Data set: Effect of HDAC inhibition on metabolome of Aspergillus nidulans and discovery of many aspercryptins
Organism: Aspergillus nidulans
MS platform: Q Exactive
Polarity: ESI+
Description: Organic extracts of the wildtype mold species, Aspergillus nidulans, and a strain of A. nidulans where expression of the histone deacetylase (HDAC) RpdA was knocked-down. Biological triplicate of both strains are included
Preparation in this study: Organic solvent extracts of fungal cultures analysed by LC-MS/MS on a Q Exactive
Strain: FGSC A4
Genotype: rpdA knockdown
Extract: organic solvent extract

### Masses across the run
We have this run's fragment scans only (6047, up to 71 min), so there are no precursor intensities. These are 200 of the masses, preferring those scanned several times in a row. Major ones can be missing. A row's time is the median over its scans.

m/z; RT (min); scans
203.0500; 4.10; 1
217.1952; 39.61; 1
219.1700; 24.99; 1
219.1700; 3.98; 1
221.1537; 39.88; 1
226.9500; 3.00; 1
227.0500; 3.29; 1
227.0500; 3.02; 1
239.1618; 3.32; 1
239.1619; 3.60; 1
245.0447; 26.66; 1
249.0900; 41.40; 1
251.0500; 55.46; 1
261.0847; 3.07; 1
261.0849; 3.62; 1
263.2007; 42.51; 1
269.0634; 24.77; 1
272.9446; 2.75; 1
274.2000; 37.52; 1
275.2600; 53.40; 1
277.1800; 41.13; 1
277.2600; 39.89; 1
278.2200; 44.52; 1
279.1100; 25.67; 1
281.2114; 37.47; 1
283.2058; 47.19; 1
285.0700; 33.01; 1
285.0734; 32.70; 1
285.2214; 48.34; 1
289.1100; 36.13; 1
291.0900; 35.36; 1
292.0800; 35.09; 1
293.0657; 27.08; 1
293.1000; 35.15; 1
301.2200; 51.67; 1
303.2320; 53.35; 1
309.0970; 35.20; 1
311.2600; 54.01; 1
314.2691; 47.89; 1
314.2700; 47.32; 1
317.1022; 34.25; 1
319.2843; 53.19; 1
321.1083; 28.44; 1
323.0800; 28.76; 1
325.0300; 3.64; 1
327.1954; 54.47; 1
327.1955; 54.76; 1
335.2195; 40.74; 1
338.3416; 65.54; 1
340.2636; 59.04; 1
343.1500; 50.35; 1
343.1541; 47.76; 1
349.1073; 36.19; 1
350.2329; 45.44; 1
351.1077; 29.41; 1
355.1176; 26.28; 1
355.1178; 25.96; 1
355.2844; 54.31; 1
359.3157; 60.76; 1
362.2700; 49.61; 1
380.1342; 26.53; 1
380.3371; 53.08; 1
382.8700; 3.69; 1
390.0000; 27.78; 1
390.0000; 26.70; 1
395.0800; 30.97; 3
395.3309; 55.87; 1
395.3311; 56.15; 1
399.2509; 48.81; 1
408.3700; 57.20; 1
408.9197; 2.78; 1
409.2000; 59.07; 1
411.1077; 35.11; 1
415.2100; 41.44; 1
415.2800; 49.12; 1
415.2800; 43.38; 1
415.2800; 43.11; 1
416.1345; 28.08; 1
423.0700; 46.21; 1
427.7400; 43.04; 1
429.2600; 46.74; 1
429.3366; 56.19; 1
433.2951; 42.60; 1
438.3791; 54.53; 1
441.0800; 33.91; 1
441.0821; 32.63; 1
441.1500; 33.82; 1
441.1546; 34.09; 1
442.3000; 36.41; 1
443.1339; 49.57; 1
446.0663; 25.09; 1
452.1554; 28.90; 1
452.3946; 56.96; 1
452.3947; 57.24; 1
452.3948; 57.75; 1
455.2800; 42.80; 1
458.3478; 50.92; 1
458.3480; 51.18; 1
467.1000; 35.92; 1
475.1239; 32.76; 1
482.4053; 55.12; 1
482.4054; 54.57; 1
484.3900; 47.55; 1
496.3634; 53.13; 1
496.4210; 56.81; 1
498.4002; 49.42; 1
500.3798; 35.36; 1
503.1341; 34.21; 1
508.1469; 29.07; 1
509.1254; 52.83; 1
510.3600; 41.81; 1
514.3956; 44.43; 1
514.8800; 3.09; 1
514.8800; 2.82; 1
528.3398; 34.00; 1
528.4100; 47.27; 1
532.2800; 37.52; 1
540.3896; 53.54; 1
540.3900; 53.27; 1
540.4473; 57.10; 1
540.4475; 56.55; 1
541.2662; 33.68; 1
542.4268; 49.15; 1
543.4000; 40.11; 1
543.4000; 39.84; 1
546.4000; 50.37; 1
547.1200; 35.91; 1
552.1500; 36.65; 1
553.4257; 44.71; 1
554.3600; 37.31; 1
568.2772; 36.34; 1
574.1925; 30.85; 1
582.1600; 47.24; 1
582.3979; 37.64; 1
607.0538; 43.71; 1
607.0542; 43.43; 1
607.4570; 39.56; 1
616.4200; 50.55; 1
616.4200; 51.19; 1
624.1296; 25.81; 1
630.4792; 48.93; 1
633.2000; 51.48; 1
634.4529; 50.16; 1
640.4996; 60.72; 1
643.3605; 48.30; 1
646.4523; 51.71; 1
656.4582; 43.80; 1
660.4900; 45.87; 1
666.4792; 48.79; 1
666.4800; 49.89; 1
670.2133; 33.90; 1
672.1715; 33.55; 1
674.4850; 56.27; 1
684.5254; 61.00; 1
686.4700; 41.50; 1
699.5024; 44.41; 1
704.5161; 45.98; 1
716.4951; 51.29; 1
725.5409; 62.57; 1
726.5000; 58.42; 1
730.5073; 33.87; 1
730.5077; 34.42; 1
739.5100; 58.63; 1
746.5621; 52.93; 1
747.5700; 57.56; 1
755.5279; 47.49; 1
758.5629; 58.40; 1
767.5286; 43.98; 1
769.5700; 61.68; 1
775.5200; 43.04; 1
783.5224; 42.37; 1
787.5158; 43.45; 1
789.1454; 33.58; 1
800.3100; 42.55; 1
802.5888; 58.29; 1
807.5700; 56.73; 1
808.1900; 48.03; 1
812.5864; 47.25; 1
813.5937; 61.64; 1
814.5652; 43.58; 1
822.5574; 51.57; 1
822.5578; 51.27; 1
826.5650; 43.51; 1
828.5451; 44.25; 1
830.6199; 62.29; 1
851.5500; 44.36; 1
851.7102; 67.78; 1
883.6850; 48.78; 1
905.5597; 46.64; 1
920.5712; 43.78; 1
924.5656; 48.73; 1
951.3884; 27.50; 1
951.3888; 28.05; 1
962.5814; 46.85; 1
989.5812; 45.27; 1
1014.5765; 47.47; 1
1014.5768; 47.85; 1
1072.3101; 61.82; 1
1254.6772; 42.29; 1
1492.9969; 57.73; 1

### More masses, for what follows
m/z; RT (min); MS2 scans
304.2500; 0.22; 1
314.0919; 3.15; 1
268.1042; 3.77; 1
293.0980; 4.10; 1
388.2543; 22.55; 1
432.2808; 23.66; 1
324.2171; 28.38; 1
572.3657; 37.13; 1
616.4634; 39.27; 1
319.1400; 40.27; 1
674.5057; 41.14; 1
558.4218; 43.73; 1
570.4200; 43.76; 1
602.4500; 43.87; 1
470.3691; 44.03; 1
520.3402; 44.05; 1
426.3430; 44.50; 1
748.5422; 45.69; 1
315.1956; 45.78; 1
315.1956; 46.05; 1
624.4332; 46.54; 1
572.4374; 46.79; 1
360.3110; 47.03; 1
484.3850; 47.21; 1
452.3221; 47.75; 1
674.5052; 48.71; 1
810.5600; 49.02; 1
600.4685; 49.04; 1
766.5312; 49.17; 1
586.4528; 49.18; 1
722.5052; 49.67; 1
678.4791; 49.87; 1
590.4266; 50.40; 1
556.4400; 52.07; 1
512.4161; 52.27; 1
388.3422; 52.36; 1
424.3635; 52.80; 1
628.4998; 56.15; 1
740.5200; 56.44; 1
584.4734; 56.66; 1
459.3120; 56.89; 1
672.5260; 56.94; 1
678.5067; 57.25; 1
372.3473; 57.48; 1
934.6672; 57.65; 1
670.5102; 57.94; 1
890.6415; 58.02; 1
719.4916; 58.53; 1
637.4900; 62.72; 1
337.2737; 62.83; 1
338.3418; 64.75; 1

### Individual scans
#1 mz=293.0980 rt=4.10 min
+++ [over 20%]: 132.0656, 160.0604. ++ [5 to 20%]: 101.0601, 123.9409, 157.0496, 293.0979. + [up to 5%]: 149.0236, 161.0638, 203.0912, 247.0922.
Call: EDTA, O=C(O)CN(CCN(CC(=O)O)CC(=O)O)CC(=O)O; C10H16N2O8, [M+H]+. No standard was run. Likely class: Carboxylic acids and derivatives.
Ranked candidates for C10H16N2O8 [M+H]+: EDTA, O=C(O)CN(CCN(CC(=O)O)CC(=O)O)CC(=O)O (0.93); other (0.07)
Peak assignments: 293.0979: C10H17N2O8+ precursor; 160.0604: C6H10NO4+ (*CCN(CC(=O)O)CC(=O)O); 157.0496: C7H9O4+; 132.0656: C5H10NO3+; 101.0601: C5H9O2+

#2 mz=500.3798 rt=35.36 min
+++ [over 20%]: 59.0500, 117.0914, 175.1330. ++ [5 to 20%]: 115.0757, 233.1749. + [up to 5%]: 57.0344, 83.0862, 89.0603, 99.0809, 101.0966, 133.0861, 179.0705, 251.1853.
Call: Likely PPG (8), CC(O)COC(C)COC(C)COC(C)COC(C)COC(C)COC(C)COC(C)CO (C24H50O9, [M+NH4]+). Likely class: Organooxygen compounds.
Ranked candidates for C24H50O9 [M+NH4]+: PPG (8), CC(O)COC(C)COC(C)COC(C)COC(C)COC(C)COC(C)COC(C)CO (0.71); CC(O)COC(C)COC(C)COC(C)COCC(C)OCC(C)OCC(C)OCC(C)O (0.06); other (0.23)
Peak assignments: 233.1749: C12H25O4+; 179.0705: C10H11O3+; 175.1330: C9H19O3+; 133.0861: C6H13O3+; 117.0914: C6H13O2+; 115.0757: C6H11O2+; 59.0500: C3H7O+; 57.0344: C3H5O+

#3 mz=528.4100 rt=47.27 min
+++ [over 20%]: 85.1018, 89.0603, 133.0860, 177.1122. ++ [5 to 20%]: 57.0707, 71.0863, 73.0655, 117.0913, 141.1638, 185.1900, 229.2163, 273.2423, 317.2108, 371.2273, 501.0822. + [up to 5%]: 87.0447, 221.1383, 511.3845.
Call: [M+NH4]+ of C26H54O9; probably CCCCCCCCCCOCCOCCOCCOCCOCCOCCOCCOCCO or a near isomer. Likely class: Organooxygen compounds.
Peak assignments: 511.3845: C26H55O9+ loss of NH3; 229.2163: C14H29O2+; 221.1383: C10H21O5+; 185.1900: C12H25O+; 177.1122: C8H17O4+; 141.1638: C10H21+; 133.0860: C6H13O3+; 117.0913: C6H13O2+; 89.0603: C4H9O2+; 87.0447: C4H7O2+; 85.1018: C6H13+; 73.0655: C4H9O+; 71.0863: C5H11+; 57.0707: C4H9+

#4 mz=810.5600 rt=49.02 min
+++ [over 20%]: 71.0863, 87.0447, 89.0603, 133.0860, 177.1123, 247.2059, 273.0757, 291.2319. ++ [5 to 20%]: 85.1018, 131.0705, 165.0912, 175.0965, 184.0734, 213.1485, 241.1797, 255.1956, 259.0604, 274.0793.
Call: [M+NH4]+ of C41H76O14; a weak lead is CCCCCCCCCc1ccc(OCCOCCOCCOCCOCCOCCOCCOCCOCCOCCOCCOCCOCCO)cc1 or something close to it.
Ranked candidates for C41H76O14 [M+NH4]+: CCCCCCCCCc1ccc(OCCOCCOCCOCCOCCOCCOCCOCCOCCOCCOCCOCCOCCO)cc1 (0.22); CCCCCCC(C)(C)c1ccc(OCCOCCOCCOCCOCCOCCOCCOCCOCCOCCOCCOCCOCCO)cc1 (0.05); CCC(C)CCC(CC)c1ccc(OCCOCCOCCOCCOCCOCCOCCOCCOCCOCCOCCOCCOCCO)cc1 (0.05); CCCCCC(C)(CC)c1ccc(OCCOCCOCCOCCOCCOCCOCCOCCOCCOCCOCCOCCOCCO)cc1 (0.03); other (0.65)
Peak assignments: 291.2319: C19H31O2+; 273.0757: C15H13O5+; 259.0604: C14H11O5+; 255.1956: C15H27O3+; 247.2059: C17H27O+; 241.1797: C14H25O3+; 213.1485: C12H21O3+; 177.1123: C8H17O4+; 175.0965: C8H15O4+; 165.0912: C10H13O2+; 133.0860: C6H13O3+; 131.0705: C6H11O3+; 89.0603: C4H9O2+; 87.0447: C4H7O2+; 85.1018: C6H13+; 71.0863: C5H11+

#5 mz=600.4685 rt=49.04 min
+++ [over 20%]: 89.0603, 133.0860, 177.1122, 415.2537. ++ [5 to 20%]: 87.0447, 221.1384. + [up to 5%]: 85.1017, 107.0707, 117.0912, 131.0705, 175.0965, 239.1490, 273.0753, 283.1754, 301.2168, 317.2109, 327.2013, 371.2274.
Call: [M+NH4]+ of C30H62O10; probably Polidocanol, CCCCCCCCCCCCOCCOCCOCCOCCOCCOCCOCCOCCOCCO or a near isomer. Likely class: Organooxygen compounds.
Peak assignments: 415.2537: C18H39O10+; 301.2168: C20H29O2+; 221.1384: C10H21O5+; 177.1122: C8H17O4+; 133.0860: C6H13O3+; 89.0603: C4H9O2+; 87.0447: C4H7O2+

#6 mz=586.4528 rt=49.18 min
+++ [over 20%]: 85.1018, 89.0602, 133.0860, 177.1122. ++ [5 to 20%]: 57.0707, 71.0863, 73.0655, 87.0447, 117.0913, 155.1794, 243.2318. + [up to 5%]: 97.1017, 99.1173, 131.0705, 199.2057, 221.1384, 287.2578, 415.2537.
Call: [M+NH4]+ of C29H60O10; a weak lead is CCCCCCCCCCCOCCOCCOCCOCCOCCOCCOCCOCCOCCO or something close to it.
Peak assignments: 243.2318: C15H31O2+; 221.1384: C10H21O5+; 177.1122: C8H17O4+; 155.1794: C11H23+; 133.0860: C6H13O3+; 117.0913: C6H13O2+; 99.1173: C7H15+; 97.1017: C7H13+; 89.0602: C4H9O2+; 87.0447: C4H7O2+; 85.1018: C6H13+; 73.0655: C4H9O+; 71.0863: C5H11+; 57.0707: C4H9+

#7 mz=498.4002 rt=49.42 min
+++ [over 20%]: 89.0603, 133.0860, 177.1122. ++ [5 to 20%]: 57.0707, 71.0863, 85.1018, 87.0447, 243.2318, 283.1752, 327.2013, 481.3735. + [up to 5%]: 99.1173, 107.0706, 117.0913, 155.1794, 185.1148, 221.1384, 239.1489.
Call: [M+NH4]+ of C25H52O8; a weak lead is CCCCCCCCCCCOCCOCCOCCOCCOCCOCCOCCO or something close to it. Likely class: Organooxygen compounds.
Peak assignments: 481.3735: C25H53O8+ loss of NH3; 327.2013: C14H31O8+; 283.1752: C12H27O7+; 243.2318: C15H31O2+; 239.1489: C10H23O6+; 177.1122: C8H17O4+; 155.1794: C11H23+; 133.0860: C6H13O3+; 117.0913: C6H13O2+; 89.0603: C4H9O2+; 87.0447: C4H7O2+; 85.1018: C6H13+; 71.0863: C5H11+; 57.0707: C4H9+

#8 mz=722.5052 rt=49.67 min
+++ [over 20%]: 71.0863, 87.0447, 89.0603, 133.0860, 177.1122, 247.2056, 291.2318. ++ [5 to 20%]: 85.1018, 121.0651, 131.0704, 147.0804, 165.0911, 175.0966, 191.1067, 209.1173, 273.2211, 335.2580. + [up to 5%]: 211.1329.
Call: [M+NH4]+ of C37H68O12; a weak lead is CCCCCCCCCc1ccc(OCCOCCOCCOCCOCCOCCOCCOCCOCCOCCOCCO)cc1 or something close to it. Likely class: Phenol ethers.
Ranked candidates for C37H68O12 [M+NH4]+: CCCCCCCCCc1ccc(OCCOCCOCCOCCOCCOCCOCCOCCOCCOCCOCCO)cc1 (0.37); CCCCCCC(C)(C)c1ccc(OCCOCCOCCOCCOCCOCCOCCOCCOCCOCCOCCO)cc1 (0.11); CCC(C)CCC(CC)c1ccc(OCCOCCOCCOCCOCCOCCOCCOCCOCCOCCOCCO)cc1 (0.06); other (0.46)
Peak assignments: 335.2580: C21H35O3+; 247.2056: C17H27O+; 211.1329: C12H19O3+; 209.1173: C12H17O3+; 191.1067: C12H15O2+; 177.1122: C8H17O4+; 175.0966: C8H15O4+; 165.0911: C10H13O2+; 147.0804: C10H11O+; 133.0860: C6H13O3+; 131.0704: C6H11O3+; 121.0651: C8H9O+; 89.0603: C4H9O2+; 87.0447: C4H7O2+; 85.1018: C6H13+; 71.0863: C5H11+

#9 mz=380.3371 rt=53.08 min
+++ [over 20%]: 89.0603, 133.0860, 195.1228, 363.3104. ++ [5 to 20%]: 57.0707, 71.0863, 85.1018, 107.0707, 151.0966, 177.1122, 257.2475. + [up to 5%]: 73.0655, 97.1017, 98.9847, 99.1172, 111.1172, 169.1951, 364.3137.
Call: [M+NH4]+ of C20H42O5; probably 3,6,9,12-Tetraoxatetracosan-1-ol, CCCCCCCCCCCCOCCOCCOCCOCCO or a near isomer.
Peak assignments: 195.1228: C8H19O5+; 151.0966: C6H15O4+; 107.0707: C4H11O3+; 85.1018: C6H13+; 71.0863: C5H11+; 57.0707: C4H9+

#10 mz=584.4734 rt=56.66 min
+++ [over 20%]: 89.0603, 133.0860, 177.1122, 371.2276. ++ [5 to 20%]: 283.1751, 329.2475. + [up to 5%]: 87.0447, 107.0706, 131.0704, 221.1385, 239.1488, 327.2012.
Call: [M+NH4]+ of C30H62O9; a weak lead is CCCCCCCCCCCCCCOCCOCCOCCOCCOCCOCCOCCOCCO or something close to it. Likely class: Organooxygen compounds.
Peak assignments: 371.2276: C16H35O9+; 283.1751: C12H27O7+; 177.1122: C8H17O4+; 133.0860: C6H13O3+; 89.0603: C4H9O2+

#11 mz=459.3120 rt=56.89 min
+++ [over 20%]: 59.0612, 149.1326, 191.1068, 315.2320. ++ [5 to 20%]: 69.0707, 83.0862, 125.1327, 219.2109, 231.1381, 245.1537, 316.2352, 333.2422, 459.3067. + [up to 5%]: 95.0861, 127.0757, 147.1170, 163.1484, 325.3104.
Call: [M+H]+ of C28H42O5; a weak lead is Chaxine B, CC(C)C(C)C=CC(C)C1CCC2C(=CC(=O)OC3(C)CCC(O)CC3=O)C(=O)CCC21C or something close to it. Likely class: Prenol lipids.
Ranked candidates for C28H42O5 [M+H]+: Chaxine B, CC(C)C(C)C=CC(C)C1CCC2C(=CC(=O)OC3(C)CCC(O)CC3=O)C(=O)CCC21C (0.41); CC(C)C(C)C=CC(C)C1CCC2C(=CC(=O)OC3CCC(C)(O)C(=O)C3)C(=O)CCC21C (0.16); other (0.43)
Peak assignments: 459.3067: C28H43O5+ precursor; 315.2320: C21H31O2+; 245.1537: C16H21O2+; 231.1381: C15H19O2+; 219.2109: C16H27+; 191.1068: C12H15O2+; 149.1326: C11H17+; 127.0757: C7H11O2+; 125.1327: C9H17+; 95.0861: C7H11+; 83.0862: C6H11+; 69.0707: C5H9+

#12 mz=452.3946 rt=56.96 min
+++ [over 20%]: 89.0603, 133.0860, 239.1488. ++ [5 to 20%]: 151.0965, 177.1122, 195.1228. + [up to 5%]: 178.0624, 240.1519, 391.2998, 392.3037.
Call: [M+NH4]+ of C24H50O6; probably CCCCCCCCCCCCCCOCCOCCOCCOCCOCCO or a near isomer. Likely class: Organooxygen compounds.
Peak assignments: 239.1488: C10H23O6+; 195.1228: C8H19O5+; 151.0965: C6H15O4+

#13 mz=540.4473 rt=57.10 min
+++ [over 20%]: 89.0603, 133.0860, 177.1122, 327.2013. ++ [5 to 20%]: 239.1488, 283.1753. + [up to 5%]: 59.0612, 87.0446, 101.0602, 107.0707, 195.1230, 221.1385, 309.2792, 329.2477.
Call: [M+NH4]+ of C28H58O8; a weak lead is CCCCCCCCCCCCCCOCCOCCOCCOCCOCCOCCOCCO or something close to it.
Peak assignments: 327.2013: C14H31O8+; 283.1753: C12H27O7+; 239.1488: C10H23O6+

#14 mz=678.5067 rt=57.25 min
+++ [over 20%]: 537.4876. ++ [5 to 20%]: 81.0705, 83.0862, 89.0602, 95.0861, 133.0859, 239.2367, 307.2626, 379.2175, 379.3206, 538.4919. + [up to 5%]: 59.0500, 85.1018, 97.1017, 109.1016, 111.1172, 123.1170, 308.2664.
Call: [M+H]+ of PE 31:0, C36H72NO8P (rule-based lipid annotation).
Peak assignments: 537.4876: C34H65O4+; 379.3206: C24H43O3+; 109.1016: C8H13+; 97.1017: C7H13+; 95.0861: C7H11+; 83.0862: C6H11+; 81.0705: C6H9+; 59.0500: C3H7O+

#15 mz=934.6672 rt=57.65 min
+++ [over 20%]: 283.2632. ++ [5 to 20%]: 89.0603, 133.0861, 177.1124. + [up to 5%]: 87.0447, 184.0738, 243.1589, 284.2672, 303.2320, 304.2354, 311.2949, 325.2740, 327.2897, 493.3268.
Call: [M+NH4]+ of C46H92O17; probably CCCCCCCCCCCCCCCC(=O)OCCOCCOCCOCCOCCOCCOCCOCCOCCOCCOCCOCCOCCOCCOCCO or a near isomer. Likely class: Fatty Acyls.
Peak assignments: 283.2632: C18H35O2+; 177.1124: C8H17O4+; 133.0861: C6H13O3+; 89.0603: C4H9O2+

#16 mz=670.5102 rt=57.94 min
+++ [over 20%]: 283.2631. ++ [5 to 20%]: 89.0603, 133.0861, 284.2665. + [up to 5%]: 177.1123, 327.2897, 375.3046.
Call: [M+NH4]+ of C34H68O11; a weak lead is CCCCCCCCCCCCCCCC(=O)OCCOCCOCCOCCOCCOCCOCCOCCOCCO or something close to it. Likely class: Fatty Acyls.
Ranked candidates for C34H68O11 [M+NH4]+: CCCCCCCCCCCCCCCC(=O)OCCOCCOCCOCCOCCOCCOCCOCCOCCO (0.41); other (0.59)
Peak assignments: 283.2631: C18H35O2+; 133.0861: C6H13O3+; 89.0603: C4H9O2+

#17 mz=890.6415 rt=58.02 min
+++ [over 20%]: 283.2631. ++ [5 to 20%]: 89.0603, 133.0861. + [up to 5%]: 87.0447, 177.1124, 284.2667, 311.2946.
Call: [M+NH4]+ of C44H88O16; probably CCCCCCCCCCCCCCCC(=O)OCCOCCOCCOCCOCCOCCOCCOCCOCCOCCOCCOCCOCCOCCO or a near isomer.
Peak assignments: 283.2631: C18H35O2+; 133.0861: C6H13O3+; 89.0603: C4H9O2+

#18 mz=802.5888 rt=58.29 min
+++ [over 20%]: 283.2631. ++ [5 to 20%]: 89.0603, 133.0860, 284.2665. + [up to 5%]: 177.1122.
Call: [M+NH4]+ of C40H80O14; probably CCCCCCCCCCCCCCCC(=O)OCCOCCOCCOCCOCCOCCOCCOCCOCCOCCOCCOCCO or a near isomer. Likely class: Fatty Acyls.
Peak assignments: 283.2631: C18H35O2+; 133.0860: C6H13O3+; 89.0603: C4H9O2+

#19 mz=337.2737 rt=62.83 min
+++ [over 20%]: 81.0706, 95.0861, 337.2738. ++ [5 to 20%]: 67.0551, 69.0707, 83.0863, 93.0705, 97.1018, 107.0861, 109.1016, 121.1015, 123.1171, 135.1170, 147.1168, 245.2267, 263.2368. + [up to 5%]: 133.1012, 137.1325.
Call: Tentatively the lipid MG 18:2 (C21H38O4, [M+H-H2O]+).
Peak assignments: 337.2738: C21H37O3+ precursor; 263.2368: C18H31O+ loss of C3H6O2; 245.2267: C18H29+ loss of C3H8O3; 147.1168: C11H15+; 137.1325: C10H17+; 135.1170: C10H15+; 133.1012: C10H13+; 123.1171: C9H15+; 121.1015: C9H13+; 109.1016: C8H13+; 107.0861: C8H11+; 97.1018: C7H13+; 95.0861: C7H11+; 93.0705: C7H9+; 83.0863: C6H11+; 81.0706: C6H9+; 69.0707: C5H9+; 67.0551: C5H7+

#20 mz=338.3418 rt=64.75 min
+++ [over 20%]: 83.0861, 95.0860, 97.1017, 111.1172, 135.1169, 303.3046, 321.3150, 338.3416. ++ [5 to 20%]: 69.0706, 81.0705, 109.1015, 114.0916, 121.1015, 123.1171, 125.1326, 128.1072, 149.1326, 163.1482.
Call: [M+H]+ of FA 22:1 amide, C22H43NO; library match, given at the level the spectrum supports.
Peak assignments: 338.3416: C22H44NO+ precursor; 303.3046: C22H39+ loss of H2O + NH3; 163.1482: C12H19+; 149.1326: C11H17+; 135.1169: C10H15+; 128.1072: C7H14NO+; 125.1326: C9H17+; 123.1171: C9H15+; 121.1015: C9H13+; 114.0916: C6H12NO+; 111.1172: C8H15+; 109.1015: C8H13+; 97.1017: C7H13+; 95.0860: C7H11+; 83.0861: C6H11+; 81.0705: C6H9+; 69.0706: C5H9+

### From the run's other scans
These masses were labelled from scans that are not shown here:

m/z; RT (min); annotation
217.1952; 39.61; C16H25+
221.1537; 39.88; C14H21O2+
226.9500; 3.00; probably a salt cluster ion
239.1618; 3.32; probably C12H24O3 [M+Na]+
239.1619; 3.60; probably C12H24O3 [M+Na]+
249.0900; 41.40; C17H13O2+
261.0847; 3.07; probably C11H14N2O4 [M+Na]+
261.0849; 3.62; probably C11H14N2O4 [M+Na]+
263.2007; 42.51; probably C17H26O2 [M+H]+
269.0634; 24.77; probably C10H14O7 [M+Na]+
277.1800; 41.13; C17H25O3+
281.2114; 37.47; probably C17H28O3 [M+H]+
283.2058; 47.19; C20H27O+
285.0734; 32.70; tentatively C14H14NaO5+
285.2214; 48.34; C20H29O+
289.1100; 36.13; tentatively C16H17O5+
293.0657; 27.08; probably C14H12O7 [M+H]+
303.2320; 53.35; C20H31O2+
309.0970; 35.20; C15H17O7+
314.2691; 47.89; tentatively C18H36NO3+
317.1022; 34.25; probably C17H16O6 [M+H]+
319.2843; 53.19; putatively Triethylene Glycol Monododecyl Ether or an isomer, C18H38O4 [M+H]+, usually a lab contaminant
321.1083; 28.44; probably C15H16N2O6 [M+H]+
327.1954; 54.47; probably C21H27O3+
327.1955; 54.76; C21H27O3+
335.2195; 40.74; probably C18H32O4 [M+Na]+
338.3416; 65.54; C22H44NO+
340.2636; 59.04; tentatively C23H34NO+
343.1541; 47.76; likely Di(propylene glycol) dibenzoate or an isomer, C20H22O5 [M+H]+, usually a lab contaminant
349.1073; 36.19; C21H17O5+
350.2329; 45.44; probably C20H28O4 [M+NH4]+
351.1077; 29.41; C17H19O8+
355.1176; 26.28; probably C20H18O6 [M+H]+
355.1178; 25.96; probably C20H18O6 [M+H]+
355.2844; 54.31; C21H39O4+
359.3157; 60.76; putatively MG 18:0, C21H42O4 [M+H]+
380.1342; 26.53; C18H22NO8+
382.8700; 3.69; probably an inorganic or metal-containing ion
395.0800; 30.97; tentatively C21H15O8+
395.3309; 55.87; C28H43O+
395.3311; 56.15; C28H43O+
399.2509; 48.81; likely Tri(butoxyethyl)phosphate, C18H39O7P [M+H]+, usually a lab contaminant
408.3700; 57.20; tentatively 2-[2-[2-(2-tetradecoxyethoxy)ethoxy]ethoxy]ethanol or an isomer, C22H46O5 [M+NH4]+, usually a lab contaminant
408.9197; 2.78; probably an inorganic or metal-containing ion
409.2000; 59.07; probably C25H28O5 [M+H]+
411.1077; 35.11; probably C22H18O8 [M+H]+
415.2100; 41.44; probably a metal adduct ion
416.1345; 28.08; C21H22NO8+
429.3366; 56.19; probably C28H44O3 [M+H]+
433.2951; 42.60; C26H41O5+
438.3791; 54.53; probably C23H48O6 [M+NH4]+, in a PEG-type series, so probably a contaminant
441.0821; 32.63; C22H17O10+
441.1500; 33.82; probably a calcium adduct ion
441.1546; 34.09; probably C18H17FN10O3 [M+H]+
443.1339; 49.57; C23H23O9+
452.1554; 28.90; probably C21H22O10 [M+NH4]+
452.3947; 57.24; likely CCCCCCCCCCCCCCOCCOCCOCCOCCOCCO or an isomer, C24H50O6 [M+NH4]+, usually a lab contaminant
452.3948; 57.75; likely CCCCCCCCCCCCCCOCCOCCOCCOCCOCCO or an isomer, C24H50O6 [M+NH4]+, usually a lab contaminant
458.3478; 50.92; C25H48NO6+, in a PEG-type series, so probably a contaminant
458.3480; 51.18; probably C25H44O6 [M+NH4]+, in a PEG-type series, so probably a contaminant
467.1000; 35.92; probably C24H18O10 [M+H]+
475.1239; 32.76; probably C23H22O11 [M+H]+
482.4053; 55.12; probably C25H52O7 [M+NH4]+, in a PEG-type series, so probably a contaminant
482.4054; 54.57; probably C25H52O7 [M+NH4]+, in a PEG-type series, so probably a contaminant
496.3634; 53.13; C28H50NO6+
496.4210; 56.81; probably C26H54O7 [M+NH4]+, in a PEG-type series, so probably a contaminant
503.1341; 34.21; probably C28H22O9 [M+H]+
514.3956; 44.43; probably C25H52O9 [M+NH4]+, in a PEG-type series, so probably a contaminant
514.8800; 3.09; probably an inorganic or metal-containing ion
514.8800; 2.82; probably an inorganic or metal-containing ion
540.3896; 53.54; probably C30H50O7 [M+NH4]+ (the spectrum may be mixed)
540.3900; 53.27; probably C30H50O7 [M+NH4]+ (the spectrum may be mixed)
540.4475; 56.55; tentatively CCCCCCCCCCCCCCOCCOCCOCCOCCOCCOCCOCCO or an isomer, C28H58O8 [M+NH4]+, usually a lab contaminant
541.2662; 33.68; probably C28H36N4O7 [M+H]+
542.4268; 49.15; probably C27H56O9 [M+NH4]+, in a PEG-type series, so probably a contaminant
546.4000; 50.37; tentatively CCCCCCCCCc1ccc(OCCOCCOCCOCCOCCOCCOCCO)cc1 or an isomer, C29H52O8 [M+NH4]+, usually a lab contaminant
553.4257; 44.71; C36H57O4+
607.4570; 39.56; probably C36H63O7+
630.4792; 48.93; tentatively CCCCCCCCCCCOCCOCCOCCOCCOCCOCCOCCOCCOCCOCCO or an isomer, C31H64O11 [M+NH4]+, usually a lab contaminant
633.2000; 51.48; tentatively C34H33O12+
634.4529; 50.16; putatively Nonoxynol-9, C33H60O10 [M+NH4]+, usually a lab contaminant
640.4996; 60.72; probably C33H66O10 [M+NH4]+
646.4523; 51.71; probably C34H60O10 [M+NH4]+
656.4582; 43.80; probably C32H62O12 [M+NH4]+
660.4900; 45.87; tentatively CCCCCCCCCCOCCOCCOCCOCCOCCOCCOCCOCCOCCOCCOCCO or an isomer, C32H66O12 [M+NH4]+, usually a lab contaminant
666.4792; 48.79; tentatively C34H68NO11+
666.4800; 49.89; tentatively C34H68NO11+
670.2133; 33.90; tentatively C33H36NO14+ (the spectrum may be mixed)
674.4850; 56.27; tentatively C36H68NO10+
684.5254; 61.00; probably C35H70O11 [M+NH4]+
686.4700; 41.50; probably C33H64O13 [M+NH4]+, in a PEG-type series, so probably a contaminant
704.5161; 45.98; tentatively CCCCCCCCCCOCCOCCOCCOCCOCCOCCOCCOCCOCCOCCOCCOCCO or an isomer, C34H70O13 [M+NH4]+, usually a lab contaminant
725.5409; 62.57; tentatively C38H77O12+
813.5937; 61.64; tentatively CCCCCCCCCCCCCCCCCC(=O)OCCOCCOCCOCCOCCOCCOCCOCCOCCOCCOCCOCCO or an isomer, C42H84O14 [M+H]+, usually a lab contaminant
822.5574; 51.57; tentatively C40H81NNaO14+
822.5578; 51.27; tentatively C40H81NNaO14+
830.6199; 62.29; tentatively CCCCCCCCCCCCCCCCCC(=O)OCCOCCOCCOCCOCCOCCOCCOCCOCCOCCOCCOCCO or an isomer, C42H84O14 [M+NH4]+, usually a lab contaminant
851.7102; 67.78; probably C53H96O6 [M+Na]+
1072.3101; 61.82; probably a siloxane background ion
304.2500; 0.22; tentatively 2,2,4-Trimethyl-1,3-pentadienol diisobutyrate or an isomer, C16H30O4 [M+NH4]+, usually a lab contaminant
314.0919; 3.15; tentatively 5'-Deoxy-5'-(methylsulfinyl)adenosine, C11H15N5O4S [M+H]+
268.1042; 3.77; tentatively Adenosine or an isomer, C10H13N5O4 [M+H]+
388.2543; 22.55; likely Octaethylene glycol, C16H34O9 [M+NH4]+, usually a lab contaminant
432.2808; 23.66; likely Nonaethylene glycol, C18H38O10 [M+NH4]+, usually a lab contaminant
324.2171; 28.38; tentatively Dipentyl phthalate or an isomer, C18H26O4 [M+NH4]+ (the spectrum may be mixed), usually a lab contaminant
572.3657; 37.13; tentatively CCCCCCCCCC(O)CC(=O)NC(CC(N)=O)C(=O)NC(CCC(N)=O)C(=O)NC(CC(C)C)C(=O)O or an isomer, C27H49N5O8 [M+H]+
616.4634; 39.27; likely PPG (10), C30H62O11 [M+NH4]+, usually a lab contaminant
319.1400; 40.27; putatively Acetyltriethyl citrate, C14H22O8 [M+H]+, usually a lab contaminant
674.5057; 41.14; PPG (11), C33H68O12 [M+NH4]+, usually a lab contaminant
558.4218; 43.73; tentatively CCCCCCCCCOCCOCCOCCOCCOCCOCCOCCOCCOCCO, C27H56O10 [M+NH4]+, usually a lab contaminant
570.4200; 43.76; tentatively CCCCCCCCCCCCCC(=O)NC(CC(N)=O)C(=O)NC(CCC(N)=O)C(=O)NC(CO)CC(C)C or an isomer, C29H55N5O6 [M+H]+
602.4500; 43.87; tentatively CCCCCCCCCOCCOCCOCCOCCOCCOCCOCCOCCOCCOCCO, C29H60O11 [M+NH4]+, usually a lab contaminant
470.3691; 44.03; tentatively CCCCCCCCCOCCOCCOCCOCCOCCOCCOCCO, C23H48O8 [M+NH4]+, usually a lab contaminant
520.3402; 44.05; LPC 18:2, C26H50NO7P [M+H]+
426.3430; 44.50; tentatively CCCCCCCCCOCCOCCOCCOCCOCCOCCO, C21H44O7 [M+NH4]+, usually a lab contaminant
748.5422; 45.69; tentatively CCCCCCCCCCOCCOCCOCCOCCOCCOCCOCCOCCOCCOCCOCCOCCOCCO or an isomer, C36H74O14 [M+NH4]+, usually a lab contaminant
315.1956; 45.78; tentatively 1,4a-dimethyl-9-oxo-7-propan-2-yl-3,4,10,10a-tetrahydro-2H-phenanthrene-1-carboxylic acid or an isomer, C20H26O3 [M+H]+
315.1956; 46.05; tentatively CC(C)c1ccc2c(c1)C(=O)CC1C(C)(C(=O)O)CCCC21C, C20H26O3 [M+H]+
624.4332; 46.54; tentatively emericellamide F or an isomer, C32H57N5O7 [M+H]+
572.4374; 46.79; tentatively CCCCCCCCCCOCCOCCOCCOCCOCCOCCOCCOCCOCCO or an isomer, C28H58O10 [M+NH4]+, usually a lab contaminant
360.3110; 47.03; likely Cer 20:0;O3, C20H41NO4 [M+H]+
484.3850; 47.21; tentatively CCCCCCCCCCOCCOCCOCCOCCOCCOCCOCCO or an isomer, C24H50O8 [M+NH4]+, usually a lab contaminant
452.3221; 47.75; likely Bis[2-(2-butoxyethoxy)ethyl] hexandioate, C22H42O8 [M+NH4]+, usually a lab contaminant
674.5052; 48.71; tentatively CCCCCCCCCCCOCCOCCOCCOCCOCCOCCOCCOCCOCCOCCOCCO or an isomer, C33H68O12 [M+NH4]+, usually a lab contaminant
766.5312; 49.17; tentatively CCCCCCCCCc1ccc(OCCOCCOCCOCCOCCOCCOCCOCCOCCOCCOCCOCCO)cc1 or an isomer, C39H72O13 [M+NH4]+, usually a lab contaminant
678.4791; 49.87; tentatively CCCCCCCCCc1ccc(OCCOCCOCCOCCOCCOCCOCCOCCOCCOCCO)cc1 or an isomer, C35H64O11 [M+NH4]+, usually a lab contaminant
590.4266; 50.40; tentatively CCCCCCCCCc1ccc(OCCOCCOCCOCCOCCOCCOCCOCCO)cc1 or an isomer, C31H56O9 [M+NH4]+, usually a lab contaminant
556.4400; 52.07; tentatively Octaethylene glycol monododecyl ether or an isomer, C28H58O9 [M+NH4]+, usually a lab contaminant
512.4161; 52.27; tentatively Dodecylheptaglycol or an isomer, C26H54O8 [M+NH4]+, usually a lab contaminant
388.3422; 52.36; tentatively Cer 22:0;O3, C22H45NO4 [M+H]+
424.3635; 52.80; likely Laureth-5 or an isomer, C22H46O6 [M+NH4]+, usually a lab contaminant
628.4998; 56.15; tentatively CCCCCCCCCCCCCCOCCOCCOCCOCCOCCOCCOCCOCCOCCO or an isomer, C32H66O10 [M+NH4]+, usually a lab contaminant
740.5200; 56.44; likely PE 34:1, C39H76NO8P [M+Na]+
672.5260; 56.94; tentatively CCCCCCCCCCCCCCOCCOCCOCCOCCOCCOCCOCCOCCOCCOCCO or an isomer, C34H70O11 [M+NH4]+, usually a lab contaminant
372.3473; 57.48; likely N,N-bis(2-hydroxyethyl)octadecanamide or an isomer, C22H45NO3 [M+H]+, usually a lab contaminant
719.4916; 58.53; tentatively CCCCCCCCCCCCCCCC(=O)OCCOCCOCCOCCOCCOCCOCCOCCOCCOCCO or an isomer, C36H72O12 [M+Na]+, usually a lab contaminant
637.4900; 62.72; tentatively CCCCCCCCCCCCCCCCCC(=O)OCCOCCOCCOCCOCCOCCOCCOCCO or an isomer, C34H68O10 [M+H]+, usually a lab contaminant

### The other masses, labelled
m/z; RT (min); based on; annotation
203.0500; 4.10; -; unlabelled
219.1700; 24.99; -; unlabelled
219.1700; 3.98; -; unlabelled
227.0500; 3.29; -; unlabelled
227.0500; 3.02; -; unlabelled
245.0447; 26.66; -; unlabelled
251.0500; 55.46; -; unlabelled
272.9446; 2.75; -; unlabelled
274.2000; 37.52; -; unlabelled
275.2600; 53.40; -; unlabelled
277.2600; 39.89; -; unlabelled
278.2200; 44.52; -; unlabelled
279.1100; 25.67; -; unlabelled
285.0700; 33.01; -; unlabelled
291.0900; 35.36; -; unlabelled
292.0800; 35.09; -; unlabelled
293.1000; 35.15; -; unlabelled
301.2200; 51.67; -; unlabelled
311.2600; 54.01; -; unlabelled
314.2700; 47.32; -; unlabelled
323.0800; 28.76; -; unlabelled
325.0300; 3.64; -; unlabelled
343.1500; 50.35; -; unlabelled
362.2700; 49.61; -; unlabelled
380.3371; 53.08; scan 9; likely 3,6,9,12-Tetraoxatetracosan-1-ol or an isomer, C20H42O5 [M+NH4]+, usually a lab contaminant
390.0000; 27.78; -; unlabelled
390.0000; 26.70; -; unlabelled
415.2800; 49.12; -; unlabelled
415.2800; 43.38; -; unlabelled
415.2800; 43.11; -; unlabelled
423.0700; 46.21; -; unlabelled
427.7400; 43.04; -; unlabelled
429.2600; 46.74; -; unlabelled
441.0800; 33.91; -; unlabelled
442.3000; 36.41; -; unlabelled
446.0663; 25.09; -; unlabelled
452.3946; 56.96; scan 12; likely CCCCCCCCCCCCCCOCCOCCOCCOCCOCCO or an isomer, C24H50O6 [M+NH4]+, usually a lab contaminant
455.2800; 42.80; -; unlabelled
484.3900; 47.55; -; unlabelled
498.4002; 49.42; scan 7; tentatively CCCCCCCCCCCOCCOCCOCCOCCOCCOCCOCCO or an isomer, C25H52O8 [M+NH4]+, usually a lab contaminant
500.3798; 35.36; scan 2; likely PPG (8), C24H50O9 [M+NH4]+, usually a lab contaminant
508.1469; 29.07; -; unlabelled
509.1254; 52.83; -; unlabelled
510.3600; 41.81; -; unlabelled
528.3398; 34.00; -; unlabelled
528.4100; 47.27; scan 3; likely CCCCCCCCCCOCCOCCOCCOCCOCCOCCOCCOCCO or an isomer, C26H54O9 [M+NH4]+, usually a lab contaminant
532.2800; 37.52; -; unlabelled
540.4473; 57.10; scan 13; tentatively CCCCCCCCCCCCCCOCCOCCOCCOCCOCCOCCOCCO or an isomer, C28H58O8 [M+NH4]+, usually a lab contaminant
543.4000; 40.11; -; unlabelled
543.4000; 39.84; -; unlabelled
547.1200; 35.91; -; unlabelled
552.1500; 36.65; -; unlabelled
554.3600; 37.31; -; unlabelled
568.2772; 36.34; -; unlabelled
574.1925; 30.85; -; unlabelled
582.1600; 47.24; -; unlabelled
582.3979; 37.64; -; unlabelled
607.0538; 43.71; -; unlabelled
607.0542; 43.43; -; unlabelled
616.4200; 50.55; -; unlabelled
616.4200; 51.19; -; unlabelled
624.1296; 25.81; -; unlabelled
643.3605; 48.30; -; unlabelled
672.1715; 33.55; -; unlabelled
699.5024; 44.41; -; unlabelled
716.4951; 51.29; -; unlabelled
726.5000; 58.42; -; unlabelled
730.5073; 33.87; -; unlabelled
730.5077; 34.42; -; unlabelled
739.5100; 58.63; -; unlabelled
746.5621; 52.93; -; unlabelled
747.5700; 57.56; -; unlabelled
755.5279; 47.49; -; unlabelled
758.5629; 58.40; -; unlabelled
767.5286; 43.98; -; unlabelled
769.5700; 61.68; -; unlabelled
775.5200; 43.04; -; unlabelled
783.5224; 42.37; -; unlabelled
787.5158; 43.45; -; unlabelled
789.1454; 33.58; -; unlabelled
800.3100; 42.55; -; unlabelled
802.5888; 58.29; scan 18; likely CCCCCCCCCCCCCCCC(=O)OCCOCCOCCOCCOCCOCCOCCOCCOCCOCCOCCOCCO or an isomer, C40H80O14 [M+NH4]+, usually a lab contaminant
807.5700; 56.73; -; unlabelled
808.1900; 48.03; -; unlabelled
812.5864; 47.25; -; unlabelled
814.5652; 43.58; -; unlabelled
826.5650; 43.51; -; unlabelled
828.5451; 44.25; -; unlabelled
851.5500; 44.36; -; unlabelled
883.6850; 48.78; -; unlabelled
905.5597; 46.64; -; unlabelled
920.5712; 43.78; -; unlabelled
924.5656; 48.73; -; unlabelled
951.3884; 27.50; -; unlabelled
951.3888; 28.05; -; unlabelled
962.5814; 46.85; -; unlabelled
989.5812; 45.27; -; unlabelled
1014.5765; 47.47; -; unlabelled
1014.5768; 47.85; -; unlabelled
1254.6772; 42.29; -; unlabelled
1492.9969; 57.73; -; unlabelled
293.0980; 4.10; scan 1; EDTA, C10H16N2O8 [M+H]+, usually a lab contaminant
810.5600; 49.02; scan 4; tentatively CCCCCCCCCc1ccc(OCCOCCOCCOCCOCCOCCOCCOCCOCCOCCOCCOCCOCCO)cc1 or an isomer, C41H76O14 [M+NH4]+, usually a lab contaminant
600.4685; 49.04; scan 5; likely Polidocanol or an isomer, C30H62O10 [M+NH4]+, usually a lab contaminant
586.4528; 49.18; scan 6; tentatively CCCCCCCCCCCOCCOCCOCCOCCOCCOCCOCCOCCOCCO or an isomer, C29H60O10 [M+NH4]+, usually a lab contaminant
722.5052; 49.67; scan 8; tentatively CCCCCCCCCc1ccc(OCCOCCOCCOCCOCCOCCOCCOCCOCCOCCOCCO)cc1 or an isomer, C37H68O12 [M+NH4]+, usually a lab contaminant
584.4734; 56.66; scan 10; tentatively CCCCCCCCCCCCCCOCCOCCOCCOCCOCCOCCOCCOCCO or an isomer, C30H62O9 [M+NH4]+, usually a lab contaminant
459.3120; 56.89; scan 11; tentatively Chaxine B or an isomer, C28H42O5 [M+H]+
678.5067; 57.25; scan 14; PE 31:0, C36H72NO8P [M+H]+
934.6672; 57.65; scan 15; likely CCCCCCCCCCCCCCCC(=O)OCCOCCOCCOCCOCCOCCOCCOCCOCCOCCOCCOCCOCCOCCOCCO or an isomer, C46H92O17 [M+NH4]+, usually a lab contaminant
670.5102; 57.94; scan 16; tentatively CCCCCCCCCCCCCCCC(=O)OCCOCCOCCOCCOCCOCCOCCOCCOCCO or an isomer, C34H68O11 [M+NH4]+, usually a lab contaminant
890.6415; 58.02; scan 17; likely CCCCCCCCCCCCCCCC(=O)OCCOCCOCCOCCOCCOCCOCCOCCOCCOCCOCCOCCOCCOCCO or an isomer, C44H88O16 [M+NH4]+, usually a lab contaminant
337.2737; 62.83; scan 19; tentatively MG 18:2, C21H38O4 [M+H-H2O]+
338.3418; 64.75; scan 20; putatively FA 22:1 amide, C22H43NO [M+H]+, usually a lab contaminant

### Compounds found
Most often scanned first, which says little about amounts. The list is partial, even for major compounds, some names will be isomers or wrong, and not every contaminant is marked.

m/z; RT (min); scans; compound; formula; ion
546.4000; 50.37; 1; tentatively CCCCCCCCCc1ccc(OCCOCCOCCOCCOCCOCCOCCO)cc1 or an isomer, usually a lab contaminant; C29H52O8; [M+NH4]+
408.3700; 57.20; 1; tentatively 2-[2-[2-(2-tetradecoxyethoxy)ethoxy]ethoxy]ethanol or an isomer, usually a lab contaminant; C22H46O5; [M+NH4]+
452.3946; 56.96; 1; likely CCCCCCCCCCCCCCOCCOCCOCCOCCOCCO or an isomer, usually a lab contaminant; C24H50O6; [M+NH4]+
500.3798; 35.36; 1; likely PPG (8), usually a lab contaminant; C24H50O9; [M+NH4]+
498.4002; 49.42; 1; tentatively CCCCCCCCCCCOCCOCCOCCOCCOCCOCCOCCO or an isomer, usually a lab contaminant; C25H52O8; [M+NH4]+
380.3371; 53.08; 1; likely 3,6,9,12-Tetraoxatetracosan-1-ol or an isomer, usually a lab contaminant; C20H42O5; [M+NH4]+
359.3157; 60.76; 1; putatively MG 18:0; C21H42O4; [M+H]+
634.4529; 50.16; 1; putatively Nonoxynol-9, usually a lab contaminant; C33H60O10; [M+NH4]+
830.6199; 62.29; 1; tentatively CCCCCCCCCCCCCCCCCC(=O)OCCOCCOCCOCCOCCOCCOCCOCCOCCOCCOCCOCCO or an isomer, usually a lab contaminant; C42H84O14; [M+NH4]+
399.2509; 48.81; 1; likely Tri(butoxyethyl)phosphate, usually a lab contaminant; C18H39O7P; [M+H]+
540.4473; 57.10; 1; tentatively CCCCCCCCCCCCCCOCCOCCOCCOCCOCCOCCOCCO or an isomer, usually a lab contaminant; C28H58O8; [M+NH4]+
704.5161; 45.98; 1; tentatively CCCCCCCCCCOCCOCCOCCOCCOCCOCCOCCOCCOCCOCCOCCOCCO or an isomer, usually a lab contaminant; C34H70O13; [M+NH4]+
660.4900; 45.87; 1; tentatively CCCCCCCCCCOCCOCCOCCOCCOCCOCCOCCOCCOCCOCCOCCO or an isomer, usually a lab contaminant; C32H66O12; [M+NH4]+
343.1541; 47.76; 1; likely Di(propylene glycol) dibenzoate or an isomer, usually a lab contaminant; C20H22O5; [M+H]+
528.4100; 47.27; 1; likely CCCCCCCCCCOCCOCCOCCOCCOCCOCCOCCOCCO or an isomer, usually a lab contaminant; C26H54O9; [M+NH4]+
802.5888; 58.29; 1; likely CCCCCCCCCCCCCCCC(=O)OCCOCCOCCOCCOCCOCCOCCOCCOCCOCCOCCOCCO or an isomer, usually a lab contaminant; C40H80O14; [M+NH4]+
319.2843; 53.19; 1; putatively Triethylene Glycol Monododecyl Ether or an isomer, usually a lab contaminant; C18H38O4; [M+H]+
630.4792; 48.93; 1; tentatively CCCCCCCCCCCOCCOCCOCCOCCOCCOCCOCCOCCOCCOCCO or an isomer, usually a lab contaminant; C31H64O11; [M+NH4]+
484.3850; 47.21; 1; tentatively CCCCCCCCCCOCCOCCOCCOCCOCCOCCOCCO or an isomer, usually a lab contaminant; C24H50O8; [M+NH4]+
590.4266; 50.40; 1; tentatively CCCCCCCCCc1ccc(OCCOCCOCCOCCOCCOCCOCCOCCO)cc1 or an isomer, usually a lab contaminant; C31H56O9; [M+NH4]+
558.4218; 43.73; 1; tentatively CCCCCCCCCOCCOCCOCCOCCOCCOCCOCCOCCOCCO, usually a lab contaminant; C27H56O10; [M+NH4]+
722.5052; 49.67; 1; tentatively CCCCCCCCCc1ccc(OCCOCCOCCOCCOCCOCCOCCOCCOCCOCCOCCO)cc1 or an isomer, usually a lab contaminant; C37H68O12; [M+NH4]+
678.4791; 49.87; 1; tentatively CCCCCCCCCc1ccc(OCCOCCOCCOCCOCCOCCOCCOCCOCCOCCO)cc1 or an isomer, usually a lab contaminant; C35H64O11; [M+NH4]+
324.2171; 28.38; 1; tentatively Dipentyl phthalate or an isomer (the spectrum may be mixed), usually a lab contaminant; C18H26O4; [M+NH4]+
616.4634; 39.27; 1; likely PPG (10), usually a lab contaminant; C30H62O11; [M+NH4]+
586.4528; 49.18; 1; tentatively CCCCCCCCCCCOCCOCCOCCOCCOCCOCCOCCOCCOCCO or an isomer, usually a lab contaminant; C29H60O10; [M+NH4]+
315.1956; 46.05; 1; tentatively CC(C)c1ccc2c(c1)C(=O)CC1C(C)(C(=O)O)CCCC21C; C20H26O3; [M+H]+
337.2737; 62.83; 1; tentatively MG 18:2; C21H38O4; [M+H-H2O]+
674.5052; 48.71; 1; tentatively CCCCCCCCCCCOCCOCCOCCOCCOCCOCCOCCOCCOCCOCCOCCO or an isomer, usually a lab contaminant; C33H68O12; [M+NH4]+
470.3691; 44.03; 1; tentatively CCCCCCCCCOCCOCCOCCOCCOCCOCCOCCO, usually a lab contaminant; C23H48O8; [M+NH4]+
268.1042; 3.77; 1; tentatively Adenosine or an isomer; C10H13N5O4; [M+H]+
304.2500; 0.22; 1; tentatively 2,2,4-Trimethyl-1,3-pentadienol diisobutyrate or an isomer, usually a lab contaminant; C16H30O4; [M+NH4]+
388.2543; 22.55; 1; likely Octaethylene glycol, usually a lab contaminant; C16H34O9; [M+NH4]+
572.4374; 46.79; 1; tentatively CCCCCCCCCCOCCOCCOCCOCCOCCOCCOCCOCCOCCO or an isomer, usually a lab contaminant; C28H58O10; [M+NH4]+
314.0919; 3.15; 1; tentatively 5'-Deoxy-5'-(methylsulfinyl)adenosine; C11H15N5O4S; [M+H]+
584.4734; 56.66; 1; tentatively CCCCCCCCCCCCCCOCCOCCOCCOCCOCCOCCOCCOCCO or an isomer, usually a lab contaminant; C30H62O9; [M+NH4]+
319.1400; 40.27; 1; putatively Acetyltriethyl citrate, usually a lab contaminant; C14H22O8; [M+H]+
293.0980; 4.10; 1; EDTA, usually a lab contaminant; C10H16N2O8; [M+H]+
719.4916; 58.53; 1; tentatively CCCCCCCCCCCCCCCC(=O)OCCOCCOCCOCCOCCOCCOCCOCCOCCOCCO or an isomer, usually a lab contaminant; C36H72O12; [M+Na]+
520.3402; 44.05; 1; LPC 18:2; C26H50NO7P; [M+H]+
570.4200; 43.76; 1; tentatively CCCCCCCCCCCCCC(=O)NC(CC(N)=O)C(=O)NC(CCC(N)=O)C(=O)NC(CO)CC(C)C or an isomer; C29H55N5O6; [M+H]+
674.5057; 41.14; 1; PPG (11), usually a lab contaminant; C33H68O12; [M+NH4]+
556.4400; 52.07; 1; tentatively Octaethylene glycol monododecyl ether or an isomer, usually a lab contaminant; C28H58O9; [M+NH4]+
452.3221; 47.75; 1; likely Bis[2-(2-butoxyethoxy)ethyl] hexandioate, usually a lab contaminant; C22H42O8; [M+NH4]+
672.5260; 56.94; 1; tentatively CCCCCCCCCCCCCCOCCOCCOCCOCCOCCOCCOCCOCCOCCOCCO or an isomer, usually a lab contaminant; C34H70O11; [M+NH4]+
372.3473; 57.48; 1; likely N,N-bis(2-hydroxyethyl)octadecanamide or an isomer, usually a lab contaminant; C22H45NO3; [M+H]+
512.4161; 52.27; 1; tentatively Dodecylheptaglycol or an isomer, usually a lab contaminant; C26H54O8; [M+NH4]+
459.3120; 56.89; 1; tentatively Chaxine B or an isomer; C28H42O5; [M+H]+
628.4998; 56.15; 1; tentatively CCCCCCCCCCCCCCOCCOCCOCCOCCOCCOCCOCCOCCOCCO or an isomer, usually a lab contaminant; C32H66O10; [M+NH4]+
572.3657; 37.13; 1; tentatively CCCCCCCCCC(O)CC(=O)NC(CC(N)=O)C(=O)NC(CCC(N)=O)C(=O)NC(CC(C)C)C(=O)O or an isomer; C27H49N5O8; [M+H]+
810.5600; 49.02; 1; tentatively CCCCCCCCCc1ccc(OCCOCCOCCOCCOCCOCCOCCOCCOCCOCCOCCOCCOCCO)cc1 or an isomer, usually a lab contaminant; C41H76O14; [M+NH4]+
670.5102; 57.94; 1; tentatively CCCCCCCCCCCCCCCC(=O)OCCOCCOCCOCCOCCOCCOCCOCCOCCO or an isomer, usually a lab contaminant; C34H68O11; [M+NH4]+
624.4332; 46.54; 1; tentatively emericellamide F or an isomer; C32H57N5O7; [M+H]+
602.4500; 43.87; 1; tentatively CCCCCCCCCOCCOCCOCCOCCOCCOCCOCCOCCOCCOCCO, usually a lab contaminant; C29H60O11; [M+NH4]+
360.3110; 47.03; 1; likely Cer 20:0;O3; C20H41NO4; [M+H]+
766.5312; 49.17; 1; tentatively CCCCCCCCCc1ccc(OCCOCCOCCOCCOCCOCCOCCOCCOCCOCCOCCOCCO)cc1 or an isomer, usually a lab contaminant; C39H72O13; [M+NH4]+
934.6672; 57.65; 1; likely CCCCCCCCCCCCCCCC(=O)OCCOCCOCCOCCOCCOCCOCCOCCOCCOCCOCCOCCOCCOCCOCCO or an isomer, usually a lab contaminant; C46H92O17; [M+NH4]+
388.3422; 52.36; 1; tentatively Cer 22:0;O3; C22H45NO4; [M+H]+
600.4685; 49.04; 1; likely Polidocanol or an isomer, usually a lab contaminant; C30H62O10; [M+NH4]+
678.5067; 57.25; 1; PE 31:0; C36H72NO8P; [M+H]+
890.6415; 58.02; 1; likely CCCCCCCCCCCCCCCC(=O)OCCOCCOCCOCCOCCOCCOCCOCCOCCOCCOCCOCCOCCOCCO or an isomer, usually a lab contaminant; C44H88O16; [M+NH4]+
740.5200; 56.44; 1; likely PE 34:1; C39H76NO8P; [M+Na]+
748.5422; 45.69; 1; tentatively CCCCCCCCCCOCCOCCOCCOCCOCCOCCOCCOCCOCCOCCOCCOCCOCCO or an isomer, usually a lab contaminant; C36H74O14; [M+NH4]+
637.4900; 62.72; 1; tentatively CCCCCCCCCCCCCCCCCC(=O)OCCOCCOCCOCCOCCOCCOCCOCCO or an isomer, usually a lab contaminant; C34H68O10; [M+H]+
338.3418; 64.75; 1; putatively FA 22:1 amide, usually a lab contaminant; C22H43NO; [M+H]+
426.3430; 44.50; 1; tentatively CCCCCCCCCOCCOCCOCCOCCOCCOCCO, usually a lab contaminant; C21H44O7; [M+NH4]+
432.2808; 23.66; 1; likely Nonaethylene glycol, usually a lab contaminant; C18H38O10; [M+NH4]+
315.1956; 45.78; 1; tentatively 1,4a-dimethyl-9-oxo-7-propan-2-yl-3,4,10,10a-tetrahydro-2H-phenanthrene-1-carboxylic acid or an isomer; C20H26O3; [M+H]+
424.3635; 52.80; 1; likely Laureth-5 or an isomer, usually a lab contaminant; C22H46O6; [M+NH4]+